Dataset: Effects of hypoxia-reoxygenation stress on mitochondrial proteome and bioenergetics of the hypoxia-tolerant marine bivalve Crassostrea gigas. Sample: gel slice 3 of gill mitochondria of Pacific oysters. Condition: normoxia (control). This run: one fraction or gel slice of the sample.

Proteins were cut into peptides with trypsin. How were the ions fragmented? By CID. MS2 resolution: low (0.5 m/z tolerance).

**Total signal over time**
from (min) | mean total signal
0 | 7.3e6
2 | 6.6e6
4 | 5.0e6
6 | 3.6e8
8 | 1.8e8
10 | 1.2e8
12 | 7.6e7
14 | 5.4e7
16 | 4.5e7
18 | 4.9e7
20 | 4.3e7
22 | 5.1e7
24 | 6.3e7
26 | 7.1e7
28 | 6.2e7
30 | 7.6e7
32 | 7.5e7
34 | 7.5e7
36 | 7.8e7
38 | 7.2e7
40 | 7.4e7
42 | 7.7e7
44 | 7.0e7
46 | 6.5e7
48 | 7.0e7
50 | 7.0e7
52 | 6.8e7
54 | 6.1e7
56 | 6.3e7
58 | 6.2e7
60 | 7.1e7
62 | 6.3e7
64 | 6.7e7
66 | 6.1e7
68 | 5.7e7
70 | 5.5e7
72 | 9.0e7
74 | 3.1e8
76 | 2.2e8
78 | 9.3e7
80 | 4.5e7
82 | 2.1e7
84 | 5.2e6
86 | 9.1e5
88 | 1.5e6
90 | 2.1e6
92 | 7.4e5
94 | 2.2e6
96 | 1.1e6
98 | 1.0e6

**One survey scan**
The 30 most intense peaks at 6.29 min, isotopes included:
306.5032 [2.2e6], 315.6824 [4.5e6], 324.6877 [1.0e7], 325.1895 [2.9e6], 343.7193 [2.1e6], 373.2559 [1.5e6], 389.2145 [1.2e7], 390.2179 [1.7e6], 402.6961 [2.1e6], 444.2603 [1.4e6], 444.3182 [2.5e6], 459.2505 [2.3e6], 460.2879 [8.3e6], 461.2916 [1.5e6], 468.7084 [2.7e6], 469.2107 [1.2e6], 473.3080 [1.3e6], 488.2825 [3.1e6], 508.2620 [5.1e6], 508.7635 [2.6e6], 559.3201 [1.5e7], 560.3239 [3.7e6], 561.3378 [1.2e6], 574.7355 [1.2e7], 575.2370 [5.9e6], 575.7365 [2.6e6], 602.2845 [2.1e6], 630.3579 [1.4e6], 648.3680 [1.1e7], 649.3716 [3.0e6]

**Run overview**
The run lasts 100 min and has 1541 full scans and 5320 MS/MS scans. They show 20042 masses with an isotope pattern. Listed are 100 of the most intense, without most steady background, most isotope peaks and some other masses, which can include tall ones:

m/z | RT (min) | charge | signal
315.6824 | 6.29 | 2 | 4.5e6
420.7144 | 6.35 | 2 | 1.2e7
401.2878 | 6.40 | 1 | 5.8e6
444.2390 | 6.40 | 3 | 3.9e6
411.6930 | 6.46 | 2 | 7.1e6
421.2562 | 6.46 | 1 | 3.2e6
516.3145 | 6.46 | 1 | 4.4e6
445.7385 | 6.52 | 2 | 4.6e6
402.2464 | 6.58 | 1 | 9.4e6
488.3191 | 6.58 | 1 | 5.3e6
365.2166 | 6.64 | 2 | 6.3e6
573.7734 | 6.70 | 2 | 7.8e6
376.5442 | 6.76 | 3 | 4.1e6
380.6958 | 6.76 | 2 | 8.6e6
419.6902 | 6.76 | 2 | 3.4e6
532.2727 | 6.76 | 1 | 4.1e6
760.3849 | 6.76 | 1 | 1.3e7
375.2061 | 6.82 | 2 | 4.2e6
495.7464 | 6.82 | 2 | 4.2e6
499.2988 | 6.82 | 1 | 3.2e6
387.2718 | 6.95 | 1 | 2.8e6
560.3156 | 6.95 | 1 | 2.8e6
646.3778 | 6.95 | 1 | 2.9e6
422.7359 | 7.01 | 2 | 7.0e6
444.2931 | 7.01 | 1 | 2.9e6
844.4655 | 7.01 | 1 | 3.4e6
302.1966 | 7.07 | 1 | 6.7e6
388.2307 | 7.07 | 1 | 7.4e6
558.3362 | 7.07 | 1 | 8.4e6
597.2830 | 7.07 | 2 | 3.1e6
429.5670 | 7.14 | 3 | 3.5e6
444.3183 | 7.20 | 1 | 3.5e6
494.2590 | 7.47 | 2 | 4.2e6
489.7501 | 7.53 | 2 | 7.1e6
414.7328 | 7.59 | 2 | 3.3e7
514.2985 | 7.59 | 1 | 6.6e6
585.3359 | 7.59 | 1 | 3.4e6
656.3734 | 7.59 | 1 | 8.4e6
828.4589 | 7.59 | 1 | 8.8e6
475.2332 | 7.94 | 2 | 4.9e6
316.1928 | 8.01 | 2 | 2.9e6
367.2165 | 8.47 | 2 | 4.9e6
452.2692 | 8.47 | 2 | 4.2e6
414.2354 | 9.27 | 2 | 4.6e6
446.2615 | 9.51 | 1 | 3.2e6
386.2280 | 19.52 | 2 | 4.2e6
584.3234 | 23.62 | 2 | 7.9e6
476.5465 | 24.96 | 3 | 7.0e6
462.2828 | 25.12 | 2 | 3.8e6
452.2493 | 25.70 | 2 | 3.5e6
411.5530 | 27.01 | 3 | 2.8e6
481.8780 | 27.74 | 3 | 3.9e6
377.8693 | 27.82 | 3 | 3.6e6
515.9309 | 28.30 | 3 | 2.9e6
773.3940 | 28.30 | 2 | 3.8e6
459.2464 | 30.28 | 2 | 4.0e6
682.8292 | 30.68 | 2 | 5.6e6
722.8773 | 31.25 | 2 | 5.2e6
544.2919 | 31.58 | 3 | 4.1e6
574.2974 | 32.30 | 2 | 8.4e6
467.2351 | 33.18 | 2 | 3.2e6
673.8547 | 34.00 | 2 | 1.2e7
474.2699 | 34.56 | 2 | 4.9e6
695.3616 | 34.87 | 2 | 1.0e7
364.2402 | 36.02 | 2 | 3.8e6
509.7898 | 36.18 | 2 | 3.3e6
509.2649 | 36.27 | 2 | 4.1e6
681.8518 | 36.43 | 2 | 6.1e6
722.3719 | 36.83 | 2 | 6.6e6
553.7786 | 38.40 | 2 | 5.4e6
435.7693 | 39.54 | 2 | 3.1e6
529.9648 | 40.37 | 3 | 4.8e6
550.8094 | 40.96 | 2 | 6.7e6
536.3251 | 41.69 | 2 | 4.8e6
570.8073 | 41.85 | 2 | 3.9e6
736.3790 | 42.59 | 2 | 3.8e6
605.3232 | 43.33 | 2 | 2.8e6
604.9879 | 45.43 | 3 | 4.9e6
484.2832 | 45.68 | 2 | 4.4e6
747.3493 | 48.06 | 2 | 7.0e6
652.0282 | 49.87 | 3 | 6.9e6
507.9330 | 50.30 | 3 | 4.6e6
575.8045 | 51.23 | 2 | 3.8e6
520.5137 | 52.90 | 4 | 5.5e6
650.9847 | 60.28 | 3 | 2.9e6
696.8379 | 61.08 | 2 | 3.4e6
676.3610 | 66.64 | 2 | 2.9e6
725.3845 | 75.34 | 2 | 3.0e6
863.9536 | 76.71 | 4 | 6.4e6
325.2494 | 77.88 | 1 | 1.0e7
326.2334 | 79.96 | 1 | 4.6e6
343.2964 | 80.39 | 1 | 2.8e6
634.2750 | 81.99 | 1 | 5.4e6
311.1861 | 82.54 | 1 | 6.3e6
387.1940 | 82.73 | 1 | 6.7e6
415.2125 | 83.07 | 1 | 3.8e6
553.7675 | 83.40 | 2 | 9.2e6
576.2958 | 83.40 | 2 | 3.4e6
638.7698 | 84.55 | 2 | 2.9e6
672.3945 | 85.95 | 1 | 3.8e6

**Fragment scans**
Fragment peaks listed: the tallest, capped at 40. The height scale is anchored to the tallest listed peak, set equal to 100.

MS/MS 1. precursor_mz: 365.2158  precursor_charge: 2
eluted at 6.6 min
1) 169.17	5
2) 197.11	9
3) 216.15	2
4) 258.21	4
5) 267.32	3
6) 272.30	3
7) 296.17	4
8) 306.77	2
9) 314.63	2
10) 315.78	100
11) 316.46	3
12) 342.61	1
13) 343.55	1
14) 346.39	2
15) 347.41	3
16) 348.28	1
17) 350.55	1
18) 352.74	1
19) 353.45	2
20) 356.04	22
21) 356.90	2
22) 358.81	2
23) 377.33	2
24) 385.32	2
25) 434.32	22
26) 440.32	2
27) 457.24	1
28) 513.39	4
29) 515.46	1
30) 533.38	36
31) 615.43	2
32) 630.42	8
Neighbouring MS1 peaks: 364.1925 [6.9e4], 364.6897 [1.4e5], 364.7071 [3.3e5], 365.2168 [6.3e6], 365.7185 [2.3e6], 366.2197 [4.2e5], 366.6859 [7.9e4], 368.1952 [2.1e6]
Peak labels:
ion	m/z
y3 +TTR	377.33
y4 +G	434.32
y5 +V	533.38
y5 2+	267.32
y6 +P	630.42
y6 2+	315.78
b2 +VP	197.11
b3 +V	296.17
a2	169.17
p-H2O 2+	356.04
Interpretation: VPVGTTR (98%)
From: ATP synthase subunit b (A0A8W8J0D1, Magallana gigas)

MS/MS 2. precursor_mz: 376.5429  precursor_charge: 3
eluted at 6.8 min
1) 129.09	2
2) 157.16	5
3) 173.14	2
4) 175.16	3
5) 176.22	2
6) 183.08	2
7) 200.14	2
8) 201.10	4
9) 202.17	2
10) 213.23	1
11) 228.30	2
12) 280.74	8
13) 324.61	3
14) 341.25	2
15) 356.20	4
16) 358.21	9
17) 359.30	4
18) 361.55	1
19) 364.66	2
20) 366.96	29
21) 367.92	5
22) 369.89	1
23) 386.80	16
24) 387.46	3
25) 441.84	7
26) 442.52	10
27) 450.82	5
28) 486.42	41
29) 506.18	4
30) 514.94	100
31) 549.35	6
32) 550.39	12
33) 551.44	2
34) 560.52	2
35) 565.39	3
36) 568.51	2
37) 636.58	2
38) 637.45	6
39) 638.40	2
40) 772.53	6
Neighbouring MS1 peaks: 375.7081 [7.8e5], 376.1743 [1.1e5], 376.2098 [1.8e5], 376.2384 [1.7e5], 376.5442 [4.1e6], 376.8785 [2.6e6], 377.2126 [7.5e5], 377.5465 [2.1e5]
Peak labels:
ion	m/z
y1 +R	175.16
y5 2+	280.74
y7 +PD	772.53
y7 2+	386.80
y8 2+ +Q	450.82
y9 2+ +A	486.42
y10 2+ +G	514.94
b4	356.20
b6-H2O	550.39
a3	200.14
b6-H2O isotope	551.44
Interpretation: VGAQPDASKVR (99%)
From: Filamin-B (A0A8W8IRX2, Magallana gigas)

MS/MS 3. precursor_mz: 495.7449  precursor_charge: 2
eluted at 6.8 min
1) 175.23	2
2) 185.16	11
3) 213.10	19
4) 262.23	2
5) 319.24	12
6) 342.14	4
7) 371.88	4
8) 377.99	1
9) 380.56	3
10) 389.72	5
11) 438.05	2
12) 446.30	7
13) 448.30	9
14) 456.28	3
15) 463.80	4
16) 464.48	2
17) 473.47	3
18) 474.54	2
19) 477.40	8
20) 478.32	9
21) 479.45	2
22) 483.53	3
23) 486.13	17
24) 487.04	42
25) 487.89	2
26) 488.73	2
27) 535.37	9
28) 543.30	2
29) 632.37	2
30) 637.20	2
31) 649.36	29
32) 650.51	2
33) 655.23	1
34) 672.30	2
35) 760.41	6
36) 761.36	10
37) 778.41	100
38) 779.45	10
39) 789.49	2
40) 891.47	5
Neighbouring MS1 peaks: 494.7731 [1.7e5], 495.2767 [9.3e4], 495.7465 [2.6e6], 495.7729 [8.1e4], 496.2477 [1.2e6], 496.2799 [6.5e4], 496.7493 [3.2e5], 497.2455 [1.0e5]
Peak labels:
ion	m/z
y1 +R	175.23
y2 +S	262.23
y3 +G	319.24
y4 +E	448.30
y5 +S	535.37
y6 +N	649.36
y7 +E	778.41
y7 2+	389.72
y8 +L	891.47
y8 2+	446.30
b2 +VL	213.10
b3 +E	342.14
b4 +N	456.28
b5 +S	543.30
b6 +E	672.30
y6-NH3	632.37
y7-H2O	760.41
y7-NH3	761.36
a2	185.16
p-H2O 2+	487.04
y6 isotope	650.51
y7 isotope	779.45
Interpretation: VLENSEGSR (99%)
From: Stress-70 protein, mitochondrial (CGI_10016162, K1P9D0, Magallana gigas)

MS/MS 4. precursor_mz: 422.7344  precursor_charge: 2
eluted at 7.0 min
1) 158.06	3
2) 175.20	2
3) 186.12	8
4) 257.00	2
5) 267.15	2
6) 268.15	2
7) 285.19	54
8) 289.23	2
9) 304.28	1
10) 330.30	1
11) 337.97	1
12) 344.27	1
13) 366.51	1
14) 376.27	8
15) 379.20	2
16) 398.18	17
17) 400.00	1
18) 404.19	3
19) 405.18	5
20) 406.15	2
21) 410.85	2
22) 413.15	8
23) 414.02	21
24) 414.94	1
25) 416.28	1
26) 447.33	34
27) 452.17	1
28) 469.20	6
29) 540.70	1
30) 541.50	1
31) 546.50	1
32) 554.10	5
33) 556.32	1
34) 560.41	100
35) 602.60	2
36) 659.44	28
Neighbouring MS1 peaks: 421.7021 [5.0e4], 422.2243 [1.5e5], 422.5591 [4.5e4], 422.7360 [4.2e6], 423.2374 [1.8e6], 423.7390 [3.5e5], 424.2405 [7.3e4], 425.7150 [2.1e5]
Peak labels:
ion	m/z
y1 +R	175.20
y3 +SN	376.27
y4 +A	447.33
y5 +I	560.41
y6 +V	659.44
b2 +NA	186.12
b3 +V	285.19
b4 +I	398.18
b5 +A	469.20
p-H2O 2+	414.02
Interpretation: NAVIASNR (99%)
From: Saccharopine dehydrogenase (NAD(+), L-glutamate-forming) (A0A8W8LL21, Magallana gigas)

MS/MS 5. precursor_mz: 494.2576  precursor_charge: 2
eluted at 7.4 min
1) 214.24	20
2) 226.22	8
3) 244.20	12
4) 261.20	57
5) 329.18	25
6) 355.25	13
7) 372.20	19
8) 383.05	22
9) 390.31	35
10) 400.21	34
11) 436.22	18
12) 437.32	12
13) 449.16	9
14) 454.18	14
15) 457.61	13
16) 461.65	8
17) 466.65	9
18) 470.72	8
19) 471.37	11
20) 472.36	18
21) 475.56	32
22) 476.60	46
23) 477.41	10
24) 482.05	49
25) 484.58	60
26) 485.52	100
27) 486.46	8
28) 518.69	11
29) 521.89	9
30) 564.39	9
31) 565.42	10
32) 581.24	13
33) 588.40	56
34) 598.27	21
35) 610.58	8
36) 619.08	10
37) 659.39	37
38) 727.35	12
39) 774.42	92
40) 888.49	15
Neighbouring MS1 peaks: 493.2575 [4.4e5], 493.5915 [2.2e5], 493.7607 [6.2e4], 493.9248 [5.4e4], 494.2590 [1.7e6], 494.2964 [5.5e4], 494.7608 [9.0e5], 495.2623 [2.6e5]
Peak labels:
ion	m/z
y2 +NK	261.20
y3 +E	390.31
y5 +VV	588.40
y6 +A	659.39
y7 +D	774.42
y8 +N	888.49
b2 +VN	214.24
b3 +D	329.18
b4 +A	400.21
b6 +VV	598.27
b7 +E	727.35
y2-NH3	244.20
b6-NH3	581.24
y3-H2O or a4	372.20
p-H2O 2+	485.52
Interpretation: VNDAVVENK (99%)
From: EGF-like domain-containing protein (A0A8W8MS51, Magallana gigas)

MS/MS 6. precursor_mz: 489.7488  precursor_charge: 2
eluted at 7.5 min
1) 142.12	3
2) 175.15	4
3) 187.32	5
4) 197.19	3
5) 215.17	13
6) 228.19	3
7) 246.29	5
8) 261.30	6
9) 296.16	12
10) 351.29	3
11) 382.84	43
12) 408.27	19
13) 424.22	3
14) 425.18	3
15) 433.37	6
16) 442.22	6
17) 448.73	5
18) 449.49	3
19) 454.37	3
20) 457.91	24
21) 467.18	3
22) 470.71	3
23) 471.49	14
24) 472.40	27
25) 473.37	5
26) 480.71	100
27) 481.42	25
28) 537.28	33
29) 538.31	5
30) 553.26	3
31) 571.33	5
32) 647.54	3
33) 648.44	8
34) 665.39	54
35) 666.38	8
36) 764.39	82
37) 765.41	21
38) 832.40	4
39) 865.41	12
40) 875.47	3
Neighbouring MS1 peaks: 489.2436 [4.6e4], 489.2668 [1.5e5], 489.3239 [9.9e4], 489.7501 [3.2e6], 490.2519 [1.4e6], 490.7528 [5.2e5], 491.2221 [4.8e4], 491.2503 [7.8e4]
Peak labels:
ion	m/z
y3 +GM[+15.9949]K	351.29
y4 +G	408.27
y5 +E	537.28
y6 +Q	665.39
y7 +V	764.39
y7 2+	382.84
y8 +T	865.41
y8 2+	433.37
b2 +LT	215.17
b4 +VQ	442.22
b5 +E	571.33
b8 +GGM[+15.9949]	832.40
b2-H2O	197.19
b3-H2O	296.16
b4-NH3	425.18
b5-H2O	553.26
a2	187.32
p-H2O 2+	480.71
y5 isotope	538.31
y6 isotope	666.38
y7 isotope	765.41
Interpretation: LTVQEGGM[+15.9949]K (99%)
From: Phosphate carrier protein, mitochondrial (CGI_10012871, K1QYT5, Magallana gigas)

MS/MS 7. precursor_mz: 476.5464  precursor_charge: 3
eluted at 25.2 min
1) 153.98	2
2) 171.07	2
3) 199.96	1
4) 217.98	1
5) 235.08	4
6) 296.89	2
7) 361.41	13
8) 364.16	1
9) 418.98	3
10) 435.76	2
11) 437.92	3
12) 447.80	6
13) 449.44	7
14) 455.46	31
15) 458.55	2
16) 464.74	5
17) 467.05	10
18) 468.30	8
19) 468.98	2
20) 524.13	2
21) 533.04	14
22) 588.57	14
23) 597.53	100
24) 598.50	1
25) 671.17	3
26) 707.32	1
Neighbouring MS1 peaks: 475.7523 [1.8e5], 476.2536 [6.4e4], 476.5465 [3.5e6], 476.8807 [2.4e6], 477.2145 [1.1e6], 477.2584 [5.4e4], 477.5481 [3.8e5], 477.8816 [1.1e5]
Peak labels:
ion	m/z
y5 2+	361.41
y7 2+ +VD	468.30
y8 2+ +E	533.04
y9 2+ +E	597.53
y10 2+ +M[+15.9949]	671.17
y10 3+	447.80
b2 +SM[+15.9949]	235.08
b6	707.32
y9-H2O 2+	588.57
Interpretation: SM[+15.9949]EEVDENFRR (99%)
From: Pyruvate carboxylase (A0A8W8HSZ2, Magallana gigas)

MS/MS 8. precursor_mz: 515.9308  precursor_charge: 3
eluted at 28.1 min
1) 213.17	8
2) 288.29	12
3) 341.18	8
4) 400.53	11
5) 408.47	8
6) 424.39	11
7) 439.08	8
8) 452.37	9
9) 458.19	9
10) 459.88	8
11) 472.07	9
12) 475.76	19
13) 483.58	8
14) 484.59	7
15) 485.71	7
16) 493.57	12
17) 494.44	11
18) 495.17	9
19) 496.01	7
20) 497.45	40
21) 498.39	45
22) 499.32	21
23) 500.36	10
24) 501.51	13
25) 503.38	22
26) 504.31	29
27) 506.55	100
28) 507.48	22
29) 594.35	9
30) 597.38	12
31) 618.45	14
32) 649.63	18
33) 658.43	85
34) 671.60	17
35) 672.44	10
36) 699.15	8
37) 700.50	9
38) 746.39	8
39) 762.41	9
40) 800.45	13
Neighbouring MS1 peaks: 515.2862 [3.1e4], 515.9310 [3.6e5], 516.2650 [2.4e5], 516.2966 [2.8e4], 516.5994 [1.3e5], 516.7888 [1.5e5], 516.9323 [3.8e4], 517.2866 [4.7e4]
Peak labels:
ion	m/z
y4	503.38
y5 +D	618.45
y6 +Q	746.39
y7 2+ +T	424.39
y8 2+ +A	459.88
b2 +VI	213.17
b8	800.45
b13 2+	700.50
y12-H2O 2+	658.43
Interpretation: VIQDATATQDINEK (99%)
From: Neural cell adhesion molecule 1 (A0A8W8L5W6, Magallana gigas)

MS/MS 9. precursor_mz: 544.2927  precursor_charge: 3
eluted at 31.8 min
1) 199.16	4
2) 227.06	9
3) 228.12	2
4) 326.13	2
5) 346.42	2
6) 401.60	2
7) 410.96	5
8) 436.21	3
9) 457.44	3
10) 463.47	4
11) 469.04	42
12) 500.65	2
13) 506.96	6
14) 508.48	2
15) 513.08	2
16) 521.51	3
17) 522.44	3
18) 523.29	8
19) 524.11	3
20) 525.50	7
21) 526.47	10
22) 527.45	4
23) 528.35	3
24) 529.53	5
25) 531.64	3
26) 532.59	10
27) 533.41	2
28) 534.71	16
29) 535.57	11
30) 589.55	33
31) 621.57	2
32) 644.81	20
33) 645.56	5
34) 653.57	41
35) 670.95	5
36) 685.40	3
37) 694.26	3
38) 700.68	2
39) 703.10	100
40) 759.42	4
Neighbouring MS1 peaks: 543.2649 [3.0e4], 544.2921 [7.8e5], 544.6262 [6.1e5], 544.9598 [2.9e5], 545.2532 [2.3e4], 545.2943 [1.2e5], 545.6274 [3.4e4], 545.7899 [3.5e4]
Peak labels:
ion	m/z
y7 2+	410.96
y9 2+ +QD	532.59
y10 2+ +N	589.55
y11 2+ +Q	653.57
y12 2+ +V	703.10
y12 3+	469.04
y13 2+ +L	759.42
b2 +LL	227.06
b3 +V	326.13
y5-H2O	526.47
a2	199.16
y5-H2O isotope	527.45
Interpretation: LLVQNQDEM[+15.9949]LKAGR (99%)
From: ADP/ATP translocase (CGI_10025401, K1R0Y9, Magallana gigas)

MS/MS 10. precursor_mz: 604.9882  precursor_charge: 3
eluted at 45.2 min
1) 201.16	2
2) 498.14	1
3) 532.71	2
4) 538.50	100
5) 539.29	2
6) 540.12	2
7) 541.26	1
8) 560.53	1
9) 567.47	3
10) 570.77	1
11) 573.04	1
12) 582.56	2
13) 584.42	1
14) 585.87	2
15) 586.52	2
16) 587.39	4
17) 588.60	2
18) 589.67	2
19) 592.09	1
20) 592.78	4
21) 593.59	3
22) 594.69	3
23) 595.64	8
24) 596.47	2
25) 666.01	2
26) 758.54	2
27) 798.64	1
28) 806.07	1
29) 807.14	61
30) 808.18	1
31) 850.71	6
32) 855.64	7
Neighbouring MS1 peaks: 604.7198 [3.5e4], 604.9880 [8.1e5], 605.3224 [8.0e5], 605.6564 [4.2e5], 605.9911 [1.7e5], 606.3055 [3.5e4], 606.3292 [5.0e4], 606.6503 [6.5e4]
Peak labels:
ion	m/z
y12 2+	666.01
y15 2+ +PNA	807.14
y15 3+	538.50
y16 2+ +S	850.71
y16 3+	567.47
b6	540.12
Interpretation: ISPNAGEESVANIDKLR (90%)
From: Succinate dehydrogenase [ubiquinone] flavoprotein subunit, mitochondrial (CGI_10022522, K1R115, Magallana gigas)

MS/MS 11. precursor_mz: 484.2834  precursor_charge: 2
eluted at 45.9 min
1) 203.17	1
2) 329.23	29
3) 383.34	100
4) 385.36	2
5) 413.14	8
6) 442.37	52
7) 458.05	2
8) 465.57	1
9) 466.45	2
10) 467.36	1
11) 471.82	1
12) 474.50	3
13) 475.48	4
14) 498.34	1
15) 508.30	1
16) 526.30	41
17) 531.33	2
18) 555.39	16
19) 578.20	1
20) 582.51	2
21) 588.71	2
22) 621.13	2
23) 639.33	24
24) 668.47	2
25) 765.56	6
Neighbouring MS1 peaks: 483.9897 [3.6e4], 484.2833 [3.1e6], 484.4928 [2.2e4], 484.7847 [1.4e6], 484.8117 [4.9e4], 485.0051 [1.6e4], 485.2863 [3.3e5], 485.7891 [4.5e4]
Peak labels:
ion	m/z
y3 +PGR	329.23
y4 +L	442.37
y5 +L	555.39
y6 +L	668.47
y7 +P	765.56
y7 2+	383.34
b4	413.14
b5 +L	526.30
b6 +L	639.33
b5-H2O	508.30
p-H2O 2+	475.48
Interpretation: SDPLLLPGR (99%)
From: NAD(P) transhydrogenase, mitochondrial (CGI_10012611, K1QU53, Magallana gigas)

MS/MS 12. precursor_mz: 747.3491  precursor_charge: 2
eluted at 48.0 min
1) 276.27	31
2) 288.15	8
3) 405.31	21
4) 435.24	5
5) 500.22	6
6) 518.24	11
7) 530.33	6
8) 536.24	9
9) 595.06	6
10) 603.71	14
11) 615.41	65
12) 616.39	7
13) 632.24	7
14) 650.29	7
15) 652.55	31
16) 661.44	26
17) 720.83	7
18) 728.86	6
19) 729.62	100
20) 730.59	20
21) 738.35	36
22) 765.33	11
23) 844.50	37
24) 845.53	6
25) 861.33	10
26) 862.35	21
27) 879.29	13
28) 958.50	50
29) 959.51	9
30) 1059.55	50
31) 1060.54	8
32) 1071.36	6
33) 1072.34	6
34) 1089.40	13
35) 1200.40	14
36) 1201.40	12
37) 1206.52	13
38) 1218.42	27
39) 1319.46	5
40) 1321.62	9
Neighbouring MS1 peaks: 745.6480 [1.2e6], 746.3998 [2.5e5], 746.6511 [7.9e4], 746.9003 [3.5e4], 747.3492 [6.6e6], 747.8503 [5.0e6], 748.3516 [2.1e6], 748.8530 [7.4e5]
Peak labels:
ion	m/z
y2 +TR	276.27
y3 +E	405.31
y5 +PL	615.41
y6 +N	729.62
y7 +D	844.50
y8 +N	958.50
y9 +T	1059.55
y9 2+	530.33
y10 +F	1206.52
y10 2+	603.71
y11 +D	1321.62
y11 2+	661.44
b3 +TAD	288.15
b4 +F	435.24
b5 +T	536.24
b6 +N	650.29
b7 +D	765.33
b8 +N	879.29
b10 +PL	1089.40
b11 +E	1218.42
b12 +T	1319.46
y4-H2O	500.22
y11-H2O 2+	652.55
b6-H2O	632.24
b8-H2O	861.33
b8-NH3	862.35
b10-H2O	1071.36
b10-NH3	1072.34
b11-H2O	1200.40
y4 or b5-H2O	518.24
p-H2O 2+	738.35
y5 isotope	616.39
y6 isotope	730.59
y7 isotope	845.53
y8 isotope	959.51
y9 isotope	1060.54
b11-H2O isotope	1201.40
Interpretation: TADFTNDNPLETR (99%)
From: Sodium/potassium-transporting ATPase subunit alpha (CGI_10005591, K1R0L4, Magallana gigas)

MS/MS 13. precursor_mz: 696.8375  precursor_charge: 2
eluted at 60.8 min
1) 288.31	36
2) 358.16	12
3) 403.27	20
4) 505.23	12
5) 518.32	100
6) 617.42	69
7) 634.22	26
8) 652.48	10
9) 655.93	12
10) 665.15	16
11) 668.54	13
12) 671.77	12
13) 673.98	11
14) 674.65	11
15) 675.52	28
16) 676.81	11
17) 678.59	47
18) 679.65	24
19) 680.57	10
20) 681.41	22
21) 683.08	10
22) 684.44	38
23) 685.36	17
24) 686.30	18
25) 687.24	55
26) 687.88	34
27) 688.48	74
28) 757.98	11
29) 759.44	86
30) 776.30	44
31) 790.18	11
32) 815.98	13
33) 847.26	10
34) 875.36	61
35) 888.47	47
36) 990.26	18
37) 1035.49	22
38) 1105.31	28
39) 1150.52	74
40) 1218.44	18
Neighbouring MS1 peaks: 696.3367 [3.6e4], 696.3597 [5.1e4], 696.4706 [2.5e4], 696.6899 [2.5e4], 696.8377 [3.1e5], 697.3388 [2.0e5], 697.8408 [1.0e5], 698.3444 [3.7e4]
Peak labels:
ion	m/z
y2 +IR	288.31
y3 +D	403.27
y4 +D	518.32
y5 +V	617.42
y7 +AA	759.44
y8 +E	888.47
y9 +F	1035.49
y10 +D	1150.52
b3 +IED	358.16
b4 +F	505.23
b5 +E	634.22
b7 +AA	776.30
b8 +V	875.36
b9 +D	990.26
b10 +D	1105.31
b11 +I	1218.44
p-H2O 2+	687.88
Interpretation: IEDFEAAVDDIR (99%)
From: Integrin beta (A0A8W8ML54, Magallana gigas)

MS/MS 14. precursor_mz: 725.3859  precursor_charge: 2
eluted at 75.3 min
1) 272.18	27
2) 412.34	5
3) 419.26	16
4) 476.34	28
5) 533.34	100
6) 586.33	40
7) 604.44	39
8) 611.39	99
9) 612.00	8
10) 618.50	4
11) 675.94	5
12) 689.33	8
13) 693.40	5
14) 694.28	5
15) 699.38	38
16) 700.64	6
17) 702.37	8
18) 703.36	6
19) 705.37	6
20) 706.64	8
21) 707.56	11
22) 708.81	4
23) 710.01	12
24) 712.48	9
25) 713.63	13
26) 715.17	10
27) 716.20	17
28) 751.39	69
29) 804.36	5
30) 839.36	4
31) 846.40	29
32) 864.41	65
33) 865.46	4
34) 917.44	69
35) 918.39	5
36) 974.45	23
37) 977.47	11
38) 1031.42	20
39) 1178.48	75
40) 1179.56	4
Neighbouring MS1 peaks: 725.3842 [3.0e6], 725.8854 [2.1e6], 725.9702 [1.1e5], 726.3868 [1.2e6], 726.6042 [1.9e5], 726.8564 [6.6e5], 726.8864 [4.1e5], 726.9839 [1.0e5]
Peak labels:
ion	m/z
y2 +PR	272.18
y3 +M[+15.9949]	419.26
y4 +G	476.34
y5 +G	533.34
y6 +A	604.44
y7 +F	751.39
y8 +I	864.41
y9 +I	977.47
y11 2+ +PF	611.39
b5	586.33
b6 +I	699.38
b7 +F	846.40
b8 +A	917.44
b9 +G	974.45
b10 +G	1031.42
b11 +M[+15.9949]	1178.48
p-H2O 2+	716.20
y8 isotope	865.46
b8 isotope	918.39
b11 isotope	1179.56
Interpretation: LDPFIIFAGGM[+15.9949]PR (99%)
From: Lethal(2) giant larvae-like protein 1 (CGI_10007347, K1PU46, Magallana gigas)

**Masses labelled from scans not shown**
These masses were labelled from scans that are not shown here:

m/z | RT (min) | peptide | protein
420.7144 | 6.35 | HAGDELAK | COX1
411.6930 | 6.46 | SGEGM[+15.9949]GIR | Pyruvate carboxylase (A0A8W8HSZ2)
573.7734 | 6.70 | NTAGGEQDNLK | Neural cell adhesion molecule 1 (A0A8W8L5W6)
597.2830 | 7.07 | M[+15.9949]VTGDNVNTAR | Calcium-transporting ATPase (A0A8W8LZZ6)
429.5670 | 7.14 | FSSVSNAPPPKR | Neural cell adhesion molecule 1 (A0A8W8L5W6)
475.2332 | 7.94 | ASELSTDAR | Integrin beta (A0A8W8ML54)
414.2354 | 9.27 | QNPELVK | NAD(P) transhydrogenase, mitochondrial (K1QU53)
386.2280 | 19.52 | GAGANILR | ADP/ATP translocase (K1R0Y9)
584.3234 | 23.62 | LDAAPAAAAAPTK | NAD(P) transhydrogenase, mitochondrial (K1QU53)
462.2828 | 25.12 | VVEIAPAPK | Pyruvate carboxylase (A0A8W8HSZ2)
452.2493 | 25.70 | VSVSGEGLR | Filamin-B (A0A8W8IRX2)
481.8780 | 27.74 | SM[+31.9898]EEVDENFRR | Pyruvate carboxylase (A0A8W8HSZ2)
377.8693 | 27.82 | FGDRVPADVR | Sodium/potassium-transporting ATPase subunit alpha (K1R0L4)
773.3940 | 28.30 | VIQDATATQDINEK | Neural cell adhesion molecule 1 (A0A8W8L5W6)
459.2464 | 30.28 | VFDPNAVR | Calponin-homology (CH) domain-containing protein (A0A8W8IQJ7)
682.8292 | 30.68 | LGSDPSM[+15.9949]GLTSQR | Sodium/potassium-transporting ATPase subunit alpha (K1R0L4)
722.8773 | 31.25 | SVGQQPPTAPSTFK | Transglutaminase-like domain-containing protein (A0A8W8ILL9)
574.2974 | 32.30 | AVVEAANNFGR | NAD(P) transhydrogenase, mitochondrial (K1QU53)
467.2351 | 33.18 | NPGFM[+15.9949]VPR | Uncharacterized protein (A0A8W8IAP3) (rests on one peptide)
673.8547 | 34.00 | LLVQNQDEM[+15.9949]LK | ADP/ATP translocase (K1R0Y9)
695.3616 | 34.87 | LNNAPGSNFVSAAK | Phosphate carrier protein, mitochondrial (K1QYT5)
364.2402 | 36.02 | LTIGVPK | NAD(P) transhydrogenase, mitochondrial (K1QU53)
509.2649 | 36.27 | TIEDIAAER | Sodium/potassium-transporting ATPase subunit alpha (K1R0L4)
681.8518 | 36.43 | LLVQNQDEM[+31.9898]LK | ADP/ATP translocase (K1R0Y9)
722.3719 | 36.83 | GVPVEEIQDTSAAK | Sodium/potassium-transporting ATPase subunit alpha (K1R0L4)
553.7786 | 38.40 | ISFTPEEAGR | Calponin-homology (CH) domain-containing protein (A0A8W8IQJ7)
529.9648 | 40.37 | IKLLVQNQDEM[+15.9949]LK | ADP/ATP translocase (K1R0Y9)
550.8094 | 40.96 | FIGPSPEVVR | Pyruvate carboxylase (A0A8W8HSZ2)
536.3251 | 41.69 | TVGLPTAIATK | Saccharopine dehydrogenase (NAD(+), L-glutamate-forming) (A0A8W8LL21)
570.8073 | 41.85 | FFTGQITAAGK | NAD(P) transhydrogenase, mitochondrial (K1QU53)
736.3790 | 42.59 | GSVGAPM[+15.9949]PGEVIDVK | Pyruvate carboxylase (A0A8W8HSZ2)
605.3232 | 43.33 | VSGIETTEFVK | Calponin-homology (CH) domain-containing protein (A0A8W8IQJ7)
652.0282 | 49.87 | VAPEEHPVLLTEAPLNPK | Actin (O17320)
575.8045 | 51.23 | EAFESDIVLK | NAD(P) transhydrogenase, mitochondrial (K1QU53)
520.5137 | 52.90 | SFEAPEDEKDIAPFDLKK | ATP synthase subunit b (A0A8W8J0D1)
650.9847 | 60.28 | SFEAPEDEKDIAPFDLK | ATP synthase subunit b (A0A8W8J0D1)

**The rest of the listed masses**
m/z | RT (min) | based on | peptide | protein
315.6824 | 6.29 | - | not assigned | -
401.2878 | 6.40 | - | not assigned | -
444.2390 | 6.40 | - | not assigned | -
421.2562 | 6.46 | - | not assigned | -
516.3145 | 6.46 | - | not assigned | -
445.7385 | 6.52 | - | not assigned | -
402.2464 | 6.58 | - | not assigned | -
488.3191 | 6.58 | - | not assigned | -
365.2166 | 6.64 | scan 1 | VPVGTTR | ATP synthase subunit b (A0A8W8J0D1)
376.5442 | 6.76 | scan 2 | VGAQPDASKVR | Filamin-B (A0A8W8IRX2)
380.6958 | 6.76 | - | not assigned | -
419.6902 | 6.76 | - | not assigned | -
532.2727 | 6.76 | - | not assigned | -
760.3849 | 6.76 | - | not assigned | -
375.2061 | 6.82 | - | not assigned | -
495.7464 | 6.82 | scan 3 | VLENSEGSR | Stress-70 protein, mitochondrial (K1P9D0)
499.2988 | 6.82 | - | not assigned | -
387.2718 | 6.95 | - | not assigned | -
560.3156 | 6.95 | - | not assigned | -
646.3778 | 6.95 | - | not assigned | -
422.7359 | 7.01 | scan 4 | NAVIASNR | Saccharopine dehydrogenase (NAD(+), L-glutamate-forming) (A0A8W8LL21)
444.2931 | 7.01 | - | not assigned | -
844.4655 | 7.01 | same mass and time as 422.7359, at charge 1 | NAVIASNR | Saccharopine dehydrogenase (NAD(+), L-glutamate-forming) (A0A8W8LL21)
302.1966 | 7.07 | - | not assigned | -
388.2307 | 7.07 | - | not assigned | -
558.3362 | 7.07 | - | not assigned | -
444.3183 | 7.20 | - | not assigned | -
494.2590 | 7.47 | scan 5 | VNDAVVENK | EGF-like domain-containing protein (A0A8W8MS51)
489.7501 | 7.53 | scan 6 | LTVQEGGM[+15.9949]K | Phosphate carrier protein, mitochondrial (K1QYT5)
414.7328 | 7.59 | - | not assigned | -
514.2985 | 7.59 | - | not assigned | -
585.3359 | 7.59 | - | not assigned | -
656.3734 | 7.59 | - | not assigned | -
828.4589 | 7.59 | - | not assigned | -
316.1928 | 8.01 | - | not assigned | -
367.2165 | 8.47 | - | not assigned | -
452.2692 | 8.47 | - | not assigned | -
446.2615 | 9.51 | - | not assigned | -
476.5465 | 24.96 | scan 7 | SM[+15.9949]EEVDENFRR | Pyruvate carboxylase (A0A8W8HSZ2)
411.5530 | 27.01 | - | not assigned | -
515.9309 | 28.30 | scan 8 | VIQDATATQDINEK | Neural cell adhesion molecule 1 (A0A8W8L5W6)
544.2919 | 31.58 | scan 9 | LLVQNQDEM[+15.9949]LKAGR | ADP/ATP translocase (K1R0Y9)
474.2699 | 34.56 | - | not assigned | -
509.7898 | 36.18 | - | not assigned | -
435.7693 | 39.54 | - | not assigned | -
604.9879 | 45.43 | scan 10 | ISPNAGEESVANIDKLR | Succinate dehydrogenase [ubiquinone] flavoprotein subunit, mitochondrial (K1R115)
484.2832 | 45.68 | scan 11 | SDPLLLPGR | NAD(P) transhydrogenase, mitochondrial (K1QU53)
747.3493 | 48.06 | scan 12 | TADFTNDNPLETR | Sodium/potassium-transporting ATPase subunit alpha (K1R0L4)
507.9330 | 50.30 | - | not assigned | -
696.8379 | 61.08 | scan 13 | IEDFEAAVDDIR | Integrin beta (A0A8W8ML54)
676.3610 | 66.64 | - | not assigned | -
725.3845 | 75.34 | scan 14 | LDPFIIFAGGM[+15.9949]PR | Lethal(2) giant larvae-like protein 1 (K1PU46)
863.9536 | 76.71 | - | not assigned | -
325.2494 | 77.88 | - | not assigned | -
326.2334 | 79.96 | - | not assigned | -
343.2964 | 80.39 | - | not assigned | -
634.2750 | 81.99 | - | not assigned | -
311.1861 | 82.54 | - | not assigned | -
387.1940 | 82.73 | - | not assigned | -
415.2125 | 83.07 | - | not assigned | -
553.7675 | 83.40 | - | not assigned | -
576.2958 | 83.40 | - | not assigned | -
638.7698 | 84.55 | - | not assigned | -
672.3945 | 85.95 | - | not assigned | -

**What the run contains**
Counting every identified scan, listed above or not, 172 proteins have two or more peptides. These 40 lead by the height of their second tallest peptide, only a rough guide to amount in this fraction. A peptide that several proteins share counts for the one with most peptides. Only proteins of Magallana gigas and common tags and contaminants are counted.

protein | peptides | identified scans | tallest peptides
NAD(P) transhydrogenase, mitochondrial (CGI_10012611, K1QU53, Magallana gigas) | 34 | 65 | 8.4e6 7.9e6 5.4e6
Phosphate carrier protein, mitochondrial (CGI_10012871, K1QYT5, Magallana gigas) | 7 | 14 | 1.0e7 7.1e6 2.0e6
Pyruvate carboxylase (A0A8W8HSZ2, Magallana gigas) | 37 | 79 | 7.1e6 7.0e6 6.7e6
Sodium/potassium-transporting ATPase subunit alpha (CGI_10005591, K1R0L4, Magallana gigas) | 37 | 74 | 7.0e6 6.6e6 5.6e6
ATP synthase subunit b (A0A8W8J0D1, Magallana gigas) | 14 | 28 | 6.3e6 5.5e6 2.9e6
ADP/ATP translocase (CGI_10025401, K1R0Y9, Magallana gigas) | 15 | 45 | 1.2e7 4.8e6 4.2e6
Saccharopine dehydrogenase (NAD(+), L-glutamate-forming) (A0A8W8LL21, Magallana gigas) | 27 | 42 | 7.0e6 4.8e6 2.9e6
Actin (O17320, Magallana gigas) | 12 | 27 | 6.9e6 4.4e6 2.6e6
Filamin-B (A0A8W8IRX2, Magallana gigas) | 16 | 26 | 5.0e6 4.1e6 3.5e6
Calponin-homology (CH) domain-containing protein (A0A8W8IQJ7, Magallana gigas) | 20 | 27 | 5.4e6 4.0e6 3.7e6
Neural cell adhesion molecule 1 (A0A8W8L5W6, Magallana gigas) | 19 | 37 | 7.8e6 3.8e6 3.5e6
Integrin beta (A0A8W8ML54, Magallana gigas) | 4 | 5 | 4.9e6 3.4e6 2.6e5
Lethal(2) giant larvae-like protein 1 (CGI_10007347, K1PU46, Magallana gigas) | 15 | 20 | 3.0e6 2.6e6 2.1e6
Transglutaminase-like domain-containing protein (A0A8W8ILL9, Magallana gigas) | 20 | 32 | 5.2e6 2.3e6 2.1e6
EGF-like domain-containing protein (A0A8W8MS51, Magallana gigas) | 13 | 15 | 4.2e6 2.1e6 1.2e6
Succinate dehydrogenase [ubiquinone] flavoprotein subunit, mitochondrial (CGI_10022522, K1R115, Magallana gigas) | 11 | 15 | 4.9e6 2.1e6 1.4e6
Calcium-transporting ATPase (A0A8W8LZZ6, Magallana gigas) | 19 | 29 | 3.1e6 1.8e6 1.7e6
Stress-70 protein, mitochondrial (CGI_10016162, K1P9D0, Magallana gigas) | 11 | 12 | 4.2e6 1.5e6 1.4e6
Microsomal glutathione S-transferase 1 (A0A8W8LAE1, Magallana gigas) | 6 | 8 | 1.6e6 1.5e6 8.1e5
Polyubiquitin (Q75W47, Magallana gigas) | 3 | 6 | 2.6e6 1.4e6 7.5e5
Calcium-transporting ATPase (CGI_10022016, K1QA13, Magallana gigas) | 7 | 11 | 1.5e6 1.3e6 5.2e5
Fibropellin-1 (A0A8W8MEQ3, Magallana gigas) | 4 | 6 | 1.7e6 1.2e6 8.8e5
aldehyde dehydrogenase (NAD(+)) (CGI_10012671, K1QNT7, Magallana gigas) | 10 | 15 | 1.6e6 1.1e6 8.8e5
Aconitate hydratase, mitochondrial (A0A8W8JSN8, Magallana gigas) | 11 | 14 | 1.2e6 1.0e6 8.7e5
Paramyosin (CGI_10025110, K1R1B3, Magallana gigas) | 10 | 12 | 1.5e6 1.0e6 6.3e5
Fibropellin-1 (A0A8W8JHD7, Magallana gigas) | 8 | 9 | 1.1e6 1.0e6 7.5e5
CUB domain-containing protein (A0A8W8LD51, Magallana gigas) | 4 | 6 | 3.0e6 1.0e6 6.2e5
Golgi apparatus protein 1 (A0A8W8K097, Magallana gigas) | 9 | 22 | 1.8e6 9.9e5 6.9e5
Neurexin-4 (CGI_10021955, K1Q109, Magallana gigas) | 6 | 8 | 1.6e6 9.8e5 9.4e5
CARD domain-containing protein (A0A8W8LDB1, Magallana gigas) | 9 | 10 | 1.2e6 9.5e5 8.6e5
Apoptosis-inducing factor 3 (CGI_10006300, K1QFI3, Magallana gigas) | 5 | 6 | 1.1e6 9.3e5 8.0e5
Trifunctional enzyme subunit alpha, mitochondrial (CGI_10023439, K1QSX8, Magallana gigas) | 12 | 15 | 1.4e6 8.9e5 8.2e5
Cytochrome c oxidase subunit 1 (COX1, A0A0G2R554, Magallana gigas) | 2 | 4 | 1.2e7 8.7e5
Myosin heavy chain, non-muscle (CGI_10008717, K1QXX7, Magallana gigas) | 25 | 32 | 1.8e6 8.5e5 7.7e5
Integrin alpha second immunoglobulin-like domain-containing protein (A0A8W8M8W7, Magallana gigas) | 9 | 11 | 1.1e6 8.4e5 7.7e5
Voltage-dependent anion-selective channel protein 2 (CGI_10008722, K1QXY2, Magallana gigas) | 4 | 5 | 1.8e6 8.3e5 1.9e5
Filamin-C (CGI_10003521, K1PW06, Magallana gigas) | 23 | 25 | 1.0e6 8.2e5 6.9e5
methylmalonate-semialdehyde dehydrogenase (CoA acylating) (CGI_10016140, K1R252, Magallana gigas) | 5 | 13 | 2.1e6 8.1e5 4.6e5
Spectrin alpha chain (CGI_10025721, K1R401, Magallana gigas) | 19 | 20 | 3.4e6 7.9e5 4.7e5
2-oxoglutarate dehydrogenase, mitochondrial (A0A8W8HLX2, Magallana gigas) | 5 | 6 | 9.0e5 7.9e5 5.2e5